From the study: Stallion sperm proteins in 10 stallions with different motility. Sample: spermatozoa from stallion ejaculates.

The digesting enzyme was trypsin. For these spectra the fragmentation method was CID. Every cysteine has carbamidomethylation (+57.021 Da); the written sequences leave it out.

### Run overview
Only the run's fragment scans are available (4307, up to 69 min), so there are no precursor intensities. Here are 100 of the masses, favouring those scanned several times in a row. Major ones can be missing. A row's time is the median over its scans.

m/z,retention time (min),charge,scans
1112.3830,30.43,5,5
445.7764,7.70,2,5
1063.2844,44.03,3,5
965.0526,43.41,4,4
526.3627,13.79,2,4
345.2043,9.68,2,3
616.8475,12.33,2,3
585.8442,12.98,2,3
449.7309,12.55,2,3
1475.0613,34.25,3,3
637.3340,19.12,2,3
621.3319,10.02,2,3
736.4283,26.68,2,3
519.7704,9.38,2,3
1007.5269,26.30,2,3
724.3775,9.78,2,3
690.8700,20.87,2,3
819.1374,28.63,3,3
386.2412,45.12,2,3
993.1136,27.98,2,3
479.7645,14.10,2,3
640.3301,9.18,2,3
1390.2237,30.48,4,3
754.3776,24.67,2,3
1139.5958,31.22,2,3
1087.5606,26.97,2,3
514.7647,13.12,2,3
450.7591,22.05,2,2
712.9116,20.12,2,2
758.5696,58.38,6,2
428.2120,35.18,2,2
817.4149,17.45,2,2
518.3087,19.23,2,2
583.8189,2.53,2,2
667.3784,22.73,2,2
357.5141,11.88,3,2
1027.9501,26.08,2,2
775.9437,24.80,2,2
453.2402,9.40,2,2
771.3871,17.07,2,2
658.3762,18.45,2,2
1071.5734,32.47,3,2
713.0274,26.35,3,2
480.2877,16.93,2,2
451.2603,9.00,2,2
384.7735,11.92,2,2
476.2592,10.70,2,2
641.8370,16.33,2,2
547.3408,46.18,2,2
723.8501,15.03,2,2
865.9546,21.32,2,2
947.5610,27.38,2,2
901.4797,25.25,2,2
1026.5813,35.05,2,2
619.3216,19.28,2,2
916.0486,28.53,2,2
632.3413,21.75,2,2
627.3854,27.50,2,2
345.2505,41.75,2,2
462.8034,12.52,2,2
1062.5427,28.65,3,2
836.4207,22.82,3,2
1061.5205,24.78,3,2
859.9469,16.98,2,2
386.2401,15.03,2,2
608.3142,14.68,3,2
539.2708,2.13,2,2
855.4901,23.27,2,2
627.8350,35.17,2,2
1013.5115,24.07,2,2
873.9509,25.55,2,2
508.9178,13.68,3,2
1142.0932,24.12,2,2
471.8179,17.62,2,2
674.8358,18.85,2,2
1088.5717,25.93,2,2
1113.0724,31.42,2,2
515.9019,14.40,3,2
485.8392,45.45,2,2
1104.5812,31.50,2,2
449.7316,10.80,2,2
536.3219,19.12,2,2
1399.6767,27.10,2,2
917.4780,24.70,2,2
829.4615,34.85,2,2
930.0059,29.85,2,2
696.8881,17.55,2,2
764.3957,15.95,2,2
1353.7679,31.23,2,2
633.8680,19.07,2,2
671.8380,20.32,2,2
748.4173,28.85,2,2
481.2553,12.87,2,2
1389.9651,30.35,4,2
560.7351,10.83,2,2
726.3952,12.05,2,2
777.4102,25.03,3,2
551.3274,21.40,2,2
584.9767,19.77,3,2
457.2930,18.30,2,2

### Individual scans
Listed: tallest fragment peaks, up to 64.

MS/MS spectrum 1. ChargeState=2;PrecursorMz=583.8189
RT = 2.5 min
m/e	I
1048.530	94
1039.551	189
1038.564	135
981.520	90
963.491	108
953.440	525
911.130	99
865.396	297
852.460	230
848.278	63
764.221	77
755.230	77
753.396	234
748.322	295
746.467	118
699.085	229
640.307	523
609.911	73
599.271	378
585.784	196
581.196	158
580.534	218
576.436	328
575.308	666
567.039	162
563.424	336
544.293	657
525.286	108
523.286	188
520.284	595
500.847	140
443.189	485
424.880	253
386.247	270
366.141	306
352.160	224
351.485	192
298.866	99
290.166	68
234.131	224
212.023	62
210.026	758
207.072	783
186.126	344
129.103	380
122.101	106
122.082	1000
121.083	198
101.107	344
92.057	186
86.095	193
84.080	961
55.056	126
ID: KGEVIDVHNR
Match probability: 99%
Source protein: Golgi associated RAB2B interactor family member 3 (GARIN3, A0A9L0SY79)
Matched peaks:
84.080	imm(K-NH3)
86.095	imm(L/I)
101.107	a1+
186.126	b2+
525.286	y4+
575.308	p-NH3++
640.307	y5+
753.396	y6+
852.460	y7+
963.491	y8-H2O+
981.520	y8+

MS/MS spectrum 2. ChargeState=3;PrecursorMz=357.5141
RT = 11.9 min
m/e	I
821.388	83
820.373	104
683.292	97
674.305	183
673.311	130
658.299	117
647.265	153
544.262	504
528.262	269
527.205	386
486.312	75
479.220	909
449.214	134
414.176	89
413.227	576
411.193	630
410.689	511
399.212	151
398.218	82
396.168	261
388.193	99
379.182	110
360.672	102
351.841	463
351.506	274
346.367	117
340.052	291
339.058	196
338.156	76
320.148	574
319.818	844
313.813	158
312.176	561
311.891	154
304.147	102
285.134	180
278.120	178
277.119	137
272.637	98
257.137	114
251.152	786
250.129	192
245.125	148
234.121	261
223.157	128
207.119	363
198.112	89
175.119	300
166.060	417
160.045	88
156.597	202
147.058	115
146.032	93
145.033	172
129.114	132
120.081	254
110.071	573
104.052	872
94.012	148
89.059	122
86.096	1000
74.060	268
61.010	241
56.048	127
ID: LHFEMTHR
Match probability: 99%
Source protein: A-kinase anchoring protein 3 (AKAP3, A0A3Q2HIA1)
Matched peaks:
74.060	imm(T)
86.096	imm(L/I)
104.052	imm(M)
110.071	imm(H)
120.081	imm(F)
129.114	imm(R)
175.119	y1+
198.112	y3-H2O++
207.119	y3++
223.157	a2+
251.152	b2+
257.137	internal HF-CO
272.637	y4++
277.119	internal FE
285.134	internal HF
312.176	y2+
319.818	y7+++
351.506	p-H2O+++
351.841	p-NH3+++
396.168	internal HFE-H2O
398.218	b3+
410.689	y6++
413.227	y3+
414.176	internal HFE
479.220	y7++
544.262	y4+
658.299	b5+
673.311	y5+
820.373	y6+

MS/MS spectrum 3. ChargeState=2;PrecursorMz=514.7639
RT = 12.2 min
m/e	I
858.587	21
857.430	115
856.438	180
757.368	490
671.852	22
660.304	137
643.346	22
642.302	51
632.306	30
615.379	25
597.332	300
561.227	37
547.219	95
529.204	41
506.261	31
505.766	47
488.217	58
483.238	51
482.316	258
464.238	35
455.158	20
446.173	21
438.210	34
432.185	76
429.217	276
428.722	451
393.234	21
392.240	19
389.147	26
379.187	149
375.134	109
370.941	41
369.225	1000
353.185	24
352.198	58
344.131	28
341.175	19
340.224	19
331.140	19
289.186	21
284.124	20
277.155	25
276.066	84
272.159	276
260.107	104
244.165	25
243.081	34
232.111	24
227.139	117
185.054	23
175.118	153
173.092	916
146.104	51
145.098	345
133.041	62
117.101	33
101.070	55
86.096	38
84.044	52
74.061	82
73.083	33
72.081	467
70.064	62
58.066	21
ID: TAVCDIPPR
Match probability: 99%
Source protein: Tubulin beta chain (TUBB4A, A0A3Q2H3R5)
Matched peaks:
70.064	imm(P)
72.081	imm(V)
73.083	imm(V) 13C
74.061	a1+
86.096	imm(L/I)
145.098	a2+
173.092	b2+
175.118	y1+
232.111	internal VC-CO
244.165	a3+
260.107	internal VC
272.159	b3+
276.066	internal CD
352.198	y3-NH3+
369.225	y3+
375.134	internal VCD
379.187	y6++
389.147	internal CDI
428.722	y7++
432.185	b4+
446.173	internal AVCD
464.238	y8++
482.316	y4+
488.217	internal VCDI
505.766	p-H2O++
529.204	b5-H2O+
547.219	b5+
597.332	y5+
632.306	a6+
642.302	b6-H2O+
660.304	b6+
757.368	b7+
856.438	y7+

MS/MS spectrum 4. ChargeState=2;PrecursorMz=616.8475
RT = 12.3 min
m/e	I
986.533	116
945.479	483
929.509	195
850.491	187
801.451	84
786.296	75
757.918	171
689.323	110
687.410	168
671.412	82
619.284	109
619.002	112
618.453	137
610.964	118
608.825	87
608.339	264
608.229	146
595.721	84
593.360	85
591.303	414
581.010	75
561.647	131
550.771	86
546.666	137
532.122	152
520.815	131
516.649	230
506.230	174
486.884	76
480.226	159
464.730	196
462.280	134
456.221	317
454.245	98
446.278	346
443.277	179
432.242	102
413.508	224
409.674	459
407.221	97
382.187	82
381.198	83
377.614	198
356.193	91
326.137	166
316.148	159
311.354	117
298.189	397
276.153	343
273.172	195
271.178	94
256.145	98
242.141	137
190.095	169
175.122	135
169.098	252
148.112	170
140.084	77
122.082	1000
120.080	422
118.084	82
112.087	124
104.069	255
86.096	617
ID: FRQNLQGTLR
Match probability: 98%
Source protein: Acrosin (ACR, F6ZRT9)
Matched peaks:
86.096	imm(L/I)
112.087	imm(R-NH3)
120.080	imm(F)
175.122	y1+
271.178	y2-NH3+
356.193	internal QNL
432.242	b3+
446.278	y4+
464.730	b8-NH3++
608.339	p-NH3++
687.410	y6+
801.451	y7+
929.509	y8+
945.479	b8+

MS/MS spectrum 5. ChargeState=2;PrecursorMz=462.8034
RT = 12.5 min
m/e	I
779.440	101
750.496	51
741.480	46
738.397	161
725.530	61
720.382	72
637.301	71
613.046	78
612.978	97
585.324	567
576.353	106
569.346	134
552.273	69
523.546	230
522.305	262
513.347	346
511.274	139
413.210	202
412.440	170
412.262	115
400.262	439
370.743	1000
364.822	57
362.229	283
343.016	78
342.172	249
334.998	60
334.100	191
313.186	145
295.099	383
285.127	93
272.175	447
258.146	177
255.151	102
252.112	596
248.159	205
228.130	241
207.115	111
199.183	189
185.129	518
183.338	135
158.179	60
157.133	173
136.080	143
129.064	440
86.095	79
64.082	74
ID: ALQVLKPR
Match probability: 85%
Other possibilities: AIVQLKPR (10%)
Different peptides fit this precursor.
Source protein: Glycerophosphodiester phosphodiesterase 1 (GDE1, F6S8V0)
Matched peaks (top candidate):
86.095	imm(L/I)
157.133	a2+
185.129	b2+
272.175	y2+
313.186	b3+
362.229	y6-NH3++
370.743	y6++
400.262	y3+
412.262	b4+
513.347	y4+
750.496	b7+

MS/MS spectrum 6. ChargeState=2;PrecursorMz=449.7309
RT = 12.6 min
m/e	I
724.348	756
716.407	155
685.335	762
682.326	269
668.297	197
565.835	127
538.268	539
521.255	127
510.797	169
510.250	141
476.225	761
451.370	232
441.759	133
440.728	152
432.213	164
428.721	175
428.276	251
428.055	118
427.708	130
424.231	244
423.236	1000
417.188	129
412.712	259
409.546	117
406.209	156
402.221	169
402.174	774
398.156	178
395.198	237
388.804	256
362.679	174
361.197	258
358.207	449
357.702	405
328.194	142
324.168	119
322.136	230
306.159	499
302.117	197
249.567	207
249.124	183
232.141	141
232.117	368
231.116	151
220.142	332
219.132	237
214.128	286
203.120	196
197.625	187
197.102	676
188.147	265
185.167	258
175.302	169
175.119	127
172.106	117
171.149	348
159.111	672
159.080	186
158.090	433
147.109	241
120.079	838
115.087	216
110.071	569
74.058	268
ID: GRFDFTR
Match probability: 75%
Other possibilities: none of these (25%)
Source protein: Kazal-like domain-containing protein (LOC102149479, A0A9L0S0X5), if the peptide is right
Matched peaks:
120.079	imm(F)
158.090	y1-NH3+
175.119	y1+
197.102	b2-NH3+
214.128	b2+
361.197	b3+
362.679	b6++
406.209	y3-NH3+
412.712	y6-NH3++
423.236	y3+
440.728	p-H2O++
476.225	b4+
538.268	y4+
668.297	y5-NH3+
685.335	y5+
724.348	b6+

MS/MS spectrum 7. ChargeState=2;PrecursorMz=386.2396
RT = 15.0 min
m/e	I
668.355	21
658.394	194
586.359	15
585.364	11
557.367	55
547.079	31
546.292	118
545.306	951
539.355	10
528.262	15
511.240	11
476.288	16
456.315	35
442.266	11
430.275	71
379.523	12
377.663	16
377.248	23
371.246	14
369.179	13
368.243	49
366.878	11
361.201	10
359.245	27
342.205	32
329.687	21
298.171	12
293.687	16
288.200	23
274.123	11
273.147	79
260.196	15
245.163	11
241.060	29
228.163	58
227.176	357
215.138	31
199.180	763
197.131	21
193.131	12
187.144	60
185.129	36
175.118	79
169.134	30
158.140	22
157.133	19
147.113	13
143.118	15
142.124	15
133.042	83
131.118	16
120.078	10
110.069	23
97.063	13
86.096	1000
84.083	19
ID: IIDAALR
Match probability: 98%
Source protein: Cytochrome c oxidase subunit 5A, mitochondrial (COX5A, A0A5F5Q0G4)
Matched peaks:
86.096	imm(L/I)
157.133	internal AL-CO
175.118	y1+
185.129	internal AL
199.180	a2+
227.176	b2+
288.200	y2+
342.205	b3+
359.245	y3+
430.275	y4+
545.306	y5+
658.394	y6+

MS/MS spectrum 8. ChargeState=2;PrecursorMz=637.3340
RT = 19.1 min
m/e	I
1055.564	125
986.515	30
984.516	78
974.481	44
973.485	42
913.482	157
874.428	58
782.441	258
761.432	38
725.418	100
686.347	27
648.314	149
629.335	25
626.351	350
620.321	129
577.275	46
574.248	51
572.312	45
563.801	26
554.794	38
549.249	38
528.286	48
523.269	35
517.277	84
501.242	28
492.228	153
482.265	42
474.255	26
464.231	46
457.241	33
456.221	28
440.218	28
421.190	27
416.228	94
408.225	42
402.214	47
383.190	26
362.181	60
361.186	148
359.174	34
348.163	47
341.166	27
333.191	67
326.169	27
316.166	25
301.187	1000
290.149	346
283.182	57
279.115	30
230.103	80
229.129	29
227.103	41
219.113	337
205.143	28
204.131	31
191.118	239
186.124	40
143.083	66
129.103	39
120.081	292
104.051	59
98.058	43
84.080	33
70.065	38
ID: FAAAMGVPEVPGK
Match probability: 99%
Source protein: Isoaspartyl peptidase/L-asparaginase (ASRGL1, F6R089)
Matched peaks:
70.065	imm(P)
84.080	imm(K-NH3)
104.051	imm(M)
120.081	imm(F)
129.103	y1-H2O+
143.083	internal AA
186.124	y2-H2O+
191.118	a2+
204.131	y2+
219.113	b2+
227.103	internal PE
290.149	b3+
301.187	y3+
326.169	internal VPE
333.191	a4+
359.174	internal AMGV
361.186	b4+
383.190	internal GVPE
457.241	y9++
464.231	a5+
492.228	b5+
528.286	y11++
549.249	b6+
554.794	y12-H2O++
563.801	y12++
620.321	a7+
626.351	y6+
648.314	b7+
725.418	y7+
782.441	y8+
913.482	y9+
973.485	b10+
974.481	b10+ 13C
984.516	y10+
1055.564	y11+

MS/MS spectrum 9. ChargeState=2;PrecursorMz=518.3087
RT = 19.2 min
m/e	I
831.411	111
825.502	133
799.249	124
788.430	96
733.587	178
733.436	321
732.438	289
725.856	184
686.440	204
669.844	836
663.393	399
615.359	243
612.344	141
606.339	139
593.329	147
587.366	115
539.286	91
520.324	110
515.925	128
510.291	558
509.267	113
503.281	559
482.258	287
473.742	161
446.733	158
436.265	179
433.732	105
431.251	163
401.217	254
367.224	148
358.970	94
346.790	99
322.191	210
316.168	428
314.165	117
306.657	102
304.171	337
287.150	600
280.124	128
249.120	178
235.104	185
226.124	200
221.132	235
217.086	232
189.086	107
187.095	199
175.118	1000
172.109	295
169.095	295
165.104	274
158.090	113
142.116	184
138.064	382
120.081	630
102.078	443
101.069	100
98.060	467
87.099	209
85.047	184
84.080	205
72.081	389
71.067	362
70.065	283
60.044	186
ID: FRPTLVFR
Match probability: 98%
Source protein: 4-aminobutyrate aminotransferase, mitochondrial (ABAT, A0A5F5PIM6)
Matched peaks:
70.065	imm(P)
72.081	imm(V)
120.081	imm(F)
158.090	y1-NH3+
175.118	y1+
287.150	b2-NH3+
431.251	b7++
587.366	a5+
615.359	b5+
732.438	y6+

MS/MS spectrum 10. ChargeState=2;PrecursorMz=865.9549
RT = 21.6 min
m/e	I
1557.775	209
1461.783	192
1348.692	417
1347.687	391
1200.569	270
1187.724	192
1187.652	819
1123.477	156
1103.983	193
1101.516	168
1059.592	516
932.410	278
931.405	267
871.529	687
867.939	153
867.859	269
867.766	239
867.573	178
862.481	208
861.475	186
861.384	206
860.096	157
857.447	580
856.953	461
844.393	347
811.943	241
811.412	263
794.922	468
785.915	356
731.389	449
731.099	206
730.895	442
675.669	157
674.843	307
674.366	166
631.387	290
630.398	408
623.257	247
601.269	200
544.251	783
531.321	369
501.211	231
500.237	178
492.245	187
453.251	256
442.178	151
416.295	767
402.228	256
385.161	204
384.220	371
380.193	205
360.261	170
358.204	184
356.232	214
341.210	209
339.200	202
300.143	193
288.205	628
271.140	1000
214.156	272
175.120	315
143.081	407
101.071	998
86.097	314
ID: AAQLCGAGMAAVVDKIR
Match probability: 99%
Source protein: hexokinase (HK1, A0A5F5PLX4)
Matched peaks:
86.097	imm(L/I)
101.071	imm(Q)
143.081	b2+
175.120	y1+
271.140	b3+
288.205	y2+
384.220	b4+
416.295	y3+
531.321	y4+
544.251	b5+
601.269	b6+
630.398	y5+
730.895	y14++
785.915	y15-H2O++
794.922	y15++
856.953	p-H2O++
857.447	p-NH3++
871.529	y8+
931.405	b10+
932.410	b10+ 13C
1059.592	y10+
1101.516	b12+
1187.652	y12+
1200.569	b13+
1347.687	y13+
1348.692	y13+ 13C

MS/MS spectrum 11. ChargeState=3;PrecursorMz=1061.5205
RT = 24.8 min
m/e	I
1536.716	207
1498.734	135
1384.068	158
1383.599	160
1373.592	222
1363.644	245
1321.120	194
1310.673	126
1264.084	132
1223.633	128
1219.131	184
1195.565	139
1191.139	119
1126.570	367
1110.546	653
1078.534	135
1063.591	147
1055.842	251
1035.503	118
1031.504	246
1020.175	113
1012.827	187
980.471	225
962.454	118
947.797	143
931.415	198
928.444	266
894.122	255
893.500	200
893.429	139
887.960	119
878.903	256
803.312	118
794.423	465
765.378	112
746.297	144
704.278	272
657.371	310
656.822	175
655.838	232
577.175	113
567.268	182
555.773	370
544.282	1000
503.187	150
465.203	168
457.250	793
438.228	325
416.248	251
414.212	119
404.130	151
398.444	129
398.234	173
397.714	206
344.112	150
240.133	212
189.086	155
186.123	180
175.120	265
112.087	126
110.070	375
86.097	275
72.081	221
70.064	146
ID: GAVDCGWGKPISESLESVSLGCVHISPANR
Match probability: 90%
Source protein: Sperm acrosome associated 1 (SPACA1, A0A9L0SUM9)
Matched peaks:
70.064	imm(P)
72.081	imm(V)
86.097	imm(L/I)
110.070	imm(H)
112.087	imm(R-NH3)
175.120	y1+
186.123	internal GK
397.714	y7++
457.250	y4+
503.187	b5+
544.282	y5+
555.773	y10++
655.838	y12++
657.371	y6+
746.297	b7+
794.423	y7+
803.312	b8+
878.903	b17-NH3++
893.500	y8+
928.444	b18-NH3++
931.415	b9+
980.471	b19++
1035.503	y9-H2O+
1055.842	p-NH3+++
1110.546	y10+
1126.570	y21++
1219.131	y23++
1223.633	y11+
1310.673	y12+
1363.644	b26++

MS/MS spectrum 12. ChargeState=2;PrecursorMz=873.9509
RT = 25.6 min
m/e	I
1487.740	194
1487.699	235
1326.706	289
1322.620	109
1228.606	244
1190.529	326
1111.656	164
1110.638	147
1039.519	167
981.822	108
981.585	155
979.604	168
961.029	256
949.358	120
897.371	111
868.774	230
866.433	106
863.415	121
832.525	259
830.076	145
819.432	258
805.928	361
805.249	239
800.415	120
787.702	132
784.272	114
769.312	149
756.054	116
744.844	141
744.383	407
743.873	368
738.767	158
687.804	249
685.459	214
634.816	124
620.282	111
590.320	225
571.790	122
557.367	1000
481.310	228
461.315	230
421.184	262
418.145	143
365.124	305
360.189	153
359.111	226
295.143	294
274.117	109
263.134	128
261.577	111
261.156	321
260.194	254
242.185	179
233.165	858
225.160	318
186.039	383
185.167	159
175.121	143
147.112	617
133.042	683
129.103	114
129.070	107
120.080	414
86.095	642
ID: FLCSEMFFKPSLIK
Match probability: 99%
Source protein: Actin-like protein 7A (ACTL7A, F6R304)
Matched peaks:
86.095	imm(L/I)
120.080	imm(F)
129.103	y1-H2O+
133.042	imm(C(cam))
147.112	y1+
233.165	a2+
242.185	y2-H2O+
260.194	y2+
261.156	b2+
295.143	internal FF
421.184	b3+
557.367	y5+
685.459	y6+
687.804	b11++
743.873	y12++
800.415	y13++
832.525	y7+
897.371	b7-H2O+
979.604	y8+
1110.638	y9+
1190.529	b9+
1326.706	y11+
1487.699	b12+

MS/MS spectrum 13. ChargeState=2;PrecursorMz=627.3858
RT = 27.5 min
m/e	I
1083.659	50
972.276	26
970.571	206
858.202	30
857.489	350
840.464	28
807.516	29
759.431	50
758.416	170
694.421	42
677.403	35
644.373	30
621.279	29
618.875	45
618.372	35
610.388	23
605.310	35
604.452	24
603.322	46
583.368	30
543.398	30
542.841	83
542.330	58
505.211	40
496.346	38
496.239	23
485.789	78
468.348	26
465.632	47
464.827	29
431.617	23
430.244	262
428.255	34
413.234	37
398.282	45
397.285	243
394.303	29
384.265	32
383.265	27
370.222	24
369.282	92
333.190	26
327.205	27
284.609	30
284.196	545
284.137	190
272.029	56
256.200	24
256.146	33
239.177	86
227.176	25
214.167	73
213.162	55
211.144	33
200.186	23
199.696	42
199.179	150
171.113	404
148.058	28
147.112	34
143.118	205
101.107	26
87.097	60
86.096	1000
ID: GLLIVNTLPWK
Match probability: 99%
Source protein: alpha-mannosidase (MAN2C1, F6YTG8)
Matched peaks:
86.096	imm(L/I)
101.107	imm(K)
143.118	a2+
147.112	y1+
171.113	b2+
199.179	internal LL-CO
211.144	internal LP
227.176	internal LL
256.146	internal PW-CO
256.200	a3+
284.137	internal PW
284.196	b3+
333.190	y2+
369.282	a4+
397.285	b4+
430.244	y3+
485.789	y8++
496.346	b5+
542.330	y9++
610.388	b6+
618.372	p-H2O++
618.875	p-NH3++
644.373	y5+
694.421	b7-NH3+
758.416	y6+
840.464	y7-NH3+
857.489	y7+
970.571	y8+
1083.659	y9+

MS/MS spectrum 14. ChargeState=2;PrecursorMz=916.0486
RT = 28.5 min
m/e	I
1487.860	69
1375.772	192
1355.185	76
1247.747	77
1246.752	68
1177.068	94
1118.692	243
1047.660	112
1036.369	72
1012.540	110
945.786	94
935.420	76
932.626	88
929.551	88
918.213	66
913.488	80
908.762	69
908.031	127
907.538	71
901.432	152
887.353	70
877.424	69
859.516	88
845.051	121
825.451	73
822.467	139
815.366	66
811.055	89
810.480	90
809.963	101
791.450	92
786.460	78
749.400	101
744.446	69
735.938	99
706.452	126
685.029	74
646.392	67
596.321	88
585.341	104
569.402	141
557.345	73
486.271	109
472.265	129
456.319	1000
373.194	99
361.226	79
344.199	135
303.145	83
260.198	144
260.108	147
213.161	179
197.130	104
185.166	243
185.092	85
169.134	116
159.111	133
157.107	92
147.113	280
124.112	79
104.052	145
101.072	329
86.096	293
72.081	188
ID: VLMQLQADILHIPVIK
Match probability: 99%
Source protein: glycerol kinase (GK2, F6UEE0)
Matched peaks:
72.081	imm(V)
86.096	imm(L/I)
101.072	imm(Q)
104.052	imm(M)
147.113	y1+
169.134	internal PV-CO
185.166	a2+
197.130	internal PV
213.161	b2+
260.108	internal MQ
260.198	y2+
344.199	b3+
456.319	y4+
472.265	b4+
486.271	internal LMQL
557.345	a5+
569.402	y5+
585.341	b5+
706.452	y6+
735.938	y13-NH3++
744.446	y13++
786.460	b14++
809.963	y14++
907.538	p-NH3++
932.626	y8+
1012.540	b9+
1047.660	y9+
1118.692	y10+
1246.752	y11+
1247.747	y11+ 13C
1375.772	b12+

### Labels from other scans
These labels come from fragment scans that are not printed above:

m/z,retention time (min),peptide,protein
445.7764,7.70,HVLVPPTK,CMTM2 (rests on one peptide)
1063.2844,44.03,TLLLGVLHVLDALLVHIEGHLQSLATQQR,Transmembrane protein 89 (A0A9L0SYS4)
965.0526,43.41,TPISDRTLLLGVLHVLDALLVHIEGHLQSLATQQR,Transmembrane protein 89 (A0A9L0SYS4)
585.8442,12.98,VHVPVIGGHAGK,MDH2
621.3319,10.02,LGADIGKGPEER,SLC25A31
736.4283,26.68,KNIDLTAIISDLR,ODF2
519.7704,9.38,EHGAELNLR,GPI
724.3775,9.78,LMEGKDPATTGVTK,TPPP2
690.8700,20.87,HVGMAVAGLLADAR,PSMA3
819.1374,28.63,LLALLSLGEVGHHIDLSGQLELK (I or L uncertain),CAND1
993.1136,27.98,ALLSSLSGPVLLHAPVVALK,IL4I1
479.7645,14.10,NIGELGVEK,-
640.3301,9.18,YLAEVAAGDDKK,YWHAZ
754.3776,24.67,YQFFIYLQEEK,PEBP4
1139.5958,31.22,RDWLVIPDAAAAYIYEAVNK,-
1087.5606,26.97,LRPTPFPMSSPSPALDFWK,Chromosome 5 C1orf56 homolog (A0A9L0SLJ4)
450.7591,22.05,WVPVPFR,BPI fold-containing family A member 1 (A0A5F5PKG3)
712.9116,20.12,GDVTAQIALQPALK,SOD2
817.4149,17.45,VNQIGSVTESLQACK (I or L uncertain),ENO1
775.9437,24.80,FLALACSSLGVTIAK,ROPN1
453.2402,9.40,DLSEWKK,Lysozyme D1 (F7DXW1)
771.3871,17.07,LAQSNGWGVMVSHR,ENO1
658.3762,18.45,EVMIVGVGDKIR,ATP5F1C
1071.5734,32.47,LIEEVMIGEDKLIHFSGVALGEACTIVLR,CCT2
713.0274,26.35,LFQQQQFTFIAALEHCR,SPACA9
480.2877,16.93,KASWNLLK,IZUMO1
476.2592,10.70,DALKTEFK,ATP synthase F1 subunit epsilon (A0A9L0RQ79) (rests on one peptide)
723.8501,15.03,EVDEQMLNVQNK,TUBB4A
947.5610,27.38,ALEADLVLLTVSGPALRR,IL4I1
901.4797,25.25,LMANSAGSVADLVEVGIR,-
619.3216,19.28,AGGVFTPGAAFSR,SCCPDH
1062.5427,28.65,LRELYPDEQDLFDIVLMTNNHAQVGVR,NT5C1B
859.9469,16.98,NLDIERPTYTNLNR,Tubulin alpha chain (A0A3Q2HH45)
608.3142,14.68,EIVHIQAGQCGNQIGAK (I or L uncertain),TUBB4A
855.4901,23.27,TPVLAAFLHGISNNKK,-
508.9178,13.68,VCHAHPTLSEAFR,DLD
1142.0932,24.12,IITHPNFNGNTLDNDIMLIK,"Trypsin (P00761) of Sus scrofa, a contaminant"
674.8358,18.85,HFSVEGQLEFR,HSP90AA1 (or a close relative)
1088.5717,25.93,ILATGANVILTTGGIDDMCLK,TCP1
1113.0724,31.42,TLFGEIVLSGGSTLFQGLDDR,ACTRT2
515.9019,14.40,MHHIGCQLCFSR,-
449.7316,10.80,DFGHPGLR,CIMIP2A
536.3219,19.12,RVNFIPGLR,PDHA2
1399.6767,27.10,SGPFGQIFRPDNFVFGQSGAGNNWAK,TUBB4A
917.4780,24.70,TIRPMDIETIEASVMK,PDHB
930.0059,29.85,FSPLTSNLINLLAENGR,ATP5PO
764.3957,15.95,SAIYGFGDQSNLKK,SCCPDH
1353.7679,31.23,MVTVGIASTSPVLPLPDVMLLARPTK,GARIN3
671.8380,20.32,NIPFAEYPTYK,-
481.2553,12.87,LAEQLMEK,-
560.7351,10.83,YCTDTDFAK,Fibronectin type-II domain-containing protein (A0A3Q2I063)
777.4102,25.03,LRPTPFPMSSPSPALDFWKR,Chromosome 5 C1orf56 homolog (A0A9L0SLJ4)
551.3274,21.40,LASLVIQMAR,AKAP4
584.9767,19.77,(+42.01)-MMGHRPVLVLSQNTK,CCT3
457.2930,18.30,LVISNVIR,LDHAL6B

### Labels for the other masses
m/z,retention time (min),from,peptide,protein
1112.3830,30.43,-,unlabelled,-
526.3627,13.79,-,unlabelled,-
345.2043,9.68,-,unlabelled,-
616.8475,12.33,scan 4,FRQNLQGTLR,ACR
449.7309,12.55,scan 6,GRFDFTR (uncertain),"Kazal-like domain-containing protein (A0A9L0S0X5), if the peptide is right"
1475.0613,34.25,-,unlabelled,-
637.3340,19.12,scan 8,FAAAMGVPEVPGK,ASRGL1
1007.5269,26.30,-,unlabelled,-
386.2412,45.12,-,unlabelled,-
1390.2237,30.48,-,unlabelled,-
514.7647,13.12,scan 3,TAVCDIPPR,TUBB4A
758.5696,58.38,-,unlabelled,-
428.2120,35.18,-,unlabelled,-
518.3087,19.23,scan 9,FRPTLVFR,ABAT
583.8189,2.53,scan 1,KGEVIDVHNR,GARIN3
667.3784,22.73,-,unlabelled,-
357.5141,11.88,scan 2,LHFEMTHR,AKAP3
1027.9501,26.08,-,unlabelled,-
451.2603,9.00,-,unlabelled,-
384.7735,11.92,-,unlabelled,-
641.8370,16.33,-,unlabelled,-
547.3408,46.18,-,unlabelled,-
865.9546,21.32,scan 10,AAQLCGAGMAAVVDKIR,HK1
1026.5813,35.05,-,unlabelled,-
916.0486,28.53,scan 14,VLMQLQADILHIPVIK,GK2
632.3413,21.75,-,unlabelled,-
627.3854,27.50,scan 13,GLLIVNTLPWK,MAN2C1
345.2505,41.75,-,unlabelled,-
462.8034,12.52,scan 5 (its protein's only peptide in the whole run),ALQVLKPR,GDE1 (rests on one peptide)
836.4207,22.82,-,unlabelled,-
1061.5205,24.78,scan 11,GAVDCGWGKPISESLESVSLGCVHISPANR,SPACA1
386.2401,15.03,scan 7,IIDAALR,COX5A
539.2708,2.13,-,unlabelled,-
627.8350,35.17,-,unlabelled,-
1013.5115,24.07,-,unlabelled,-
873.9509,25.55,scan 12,FLCSEMFFKPSLIK,ACTL7A
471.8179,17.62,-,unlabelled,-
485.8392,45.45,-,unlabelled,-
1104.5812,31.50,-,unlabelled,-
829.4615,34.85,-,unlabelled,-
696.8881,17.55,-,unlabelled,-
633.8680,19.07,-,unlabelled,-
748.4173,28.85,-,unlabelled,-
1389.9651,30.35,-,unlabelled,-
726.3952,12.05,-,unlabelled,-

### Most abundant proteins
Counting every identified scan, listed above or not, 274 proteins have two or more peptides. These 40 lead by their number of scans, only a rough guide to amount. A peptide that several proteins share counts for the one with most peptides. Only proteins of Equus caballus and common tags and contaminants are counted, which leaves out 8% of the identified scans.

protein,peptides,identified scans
"Tubulin beta chain (TUBB4A, A0A3Q2H3R5)",27,51
"Tubulin alpha chain (LOC100072403, A0A3Q2HH45)",27,45
"hexokinase (HK1, A0A5F5PLX4)",31,35
"ATP synthase subunit alpha (ATP5F1A, F6XUJ2)",26,33
"A-kinase anchoring protein 4 (AKAP4, F6Y5Z4)",24,32
IQ domain-containing protein N (A0A9L0S995),30,30
"ATP synthase subunit beta (ATP5F1B, F6U187)",22,30
"phosphopyruvate hydratase (ENO1, A0A3Q2IEM4)",22,29
"T-complex protein 1 subunit epsilon (CCT5, F6UH83)",22,28
"Acrosin (ACR, F6ZRT9)",18,28
"Outer dense fiber protein 2 (ODF2, A0A3Q2H439)",25,27
"Glyceraldehyde-3-phosphate dehydrogenase (GAPDHS, A0A3Q2LU41)",16,27
"Heat shock protein HSP 90-alpha (HSP90AA1, Q9GKX7)",22,26
"T-complex protein 1 subunit beta (CCT2, A0A3Q2GXR2)",20,26
"LRRC37A/B like protein 1 C-terminal domain-containing protein (LOC100063851, A0A9L0T5T2)",19,26
"Glucose-6-phosphate isomerase (GPI, A0A9L0SXU9)",18,26
"5'-nucleotidase, cytosolic IB (NT5C1B, F7AJ59)",19,25
"L-amino-acid oxidase (IL4I1, A0A5F5PJ15)",20,24
"Angiotensin-converting enzyme (ACE, F6ZSR4)",18,23
"cAMP-dependent protein kinase type I-alpha regulatory subunit (PRKAR1A, A0A9L0TGY4)",18,23
"Zona pellucida binding protein (ZPBP, A0A3Q2GWC0)",16,23
"Pyruvate kinase (PKM, A0A5F5PZ03)",20,22
"Heat shock 70 kDa protein 1-like (HSPA1L, A0A9L0QWJ4)",18,22
"Aconitate hydratase, mitochondrial (ACO2, A0A9L0RDF4)",18,21
"T-complex protein 1 subunit alpha (TCP1, A0A3Q2HLJ5)",18,20
"RAB2B, member RAS oncogene family (RAB2B, F7AWD2)",16,20
"cAMP-dependent protein kinase catalytic subunit alpha (PRKACA, A0A9L0T2N3)",16,20
"60 kDa heat shock protein, mitochondrial (HSPD1, A0A9L0S8L8)",15,19
"Saccharopine dehydrogenase-like oxidoreductase (SCCPDH, F6VHF2)",14,19
"Malate dehydrogenase (MDH2, F6TYW4)",17,18
"ADP/ATP translocase (SLC25A31, F7DPW3)",16,18
"T-complex protein 1 subunit gamma (CCT3, F6V3D5)",16,17
"A-kinase anchoring protein 3 (AKAP3, A0A3Q2HIA1)",14,17
"Acrosin-binding protein (ACRBP, A0A9L0R2I4)",14,17
"glycerol kinase (GK2, F6UEE0)",14,17
"L-lactate dehydrogenase (LDHC, A0A5F5PIH4)",14,17
"Isoaspartyl peptidase/L-asparaginase (ASRGL1, F6R089)",14,17
"Transitional endoplasmic reticulum ATPase (VCP, A0A3Q2HWP9)",15,16
"Phosphoglycerate kinase 2 (PGK2, Q8MIF7)",14,16
"T-complex protein 1 subunit theta (CCT8, F6ZQE2)",15,15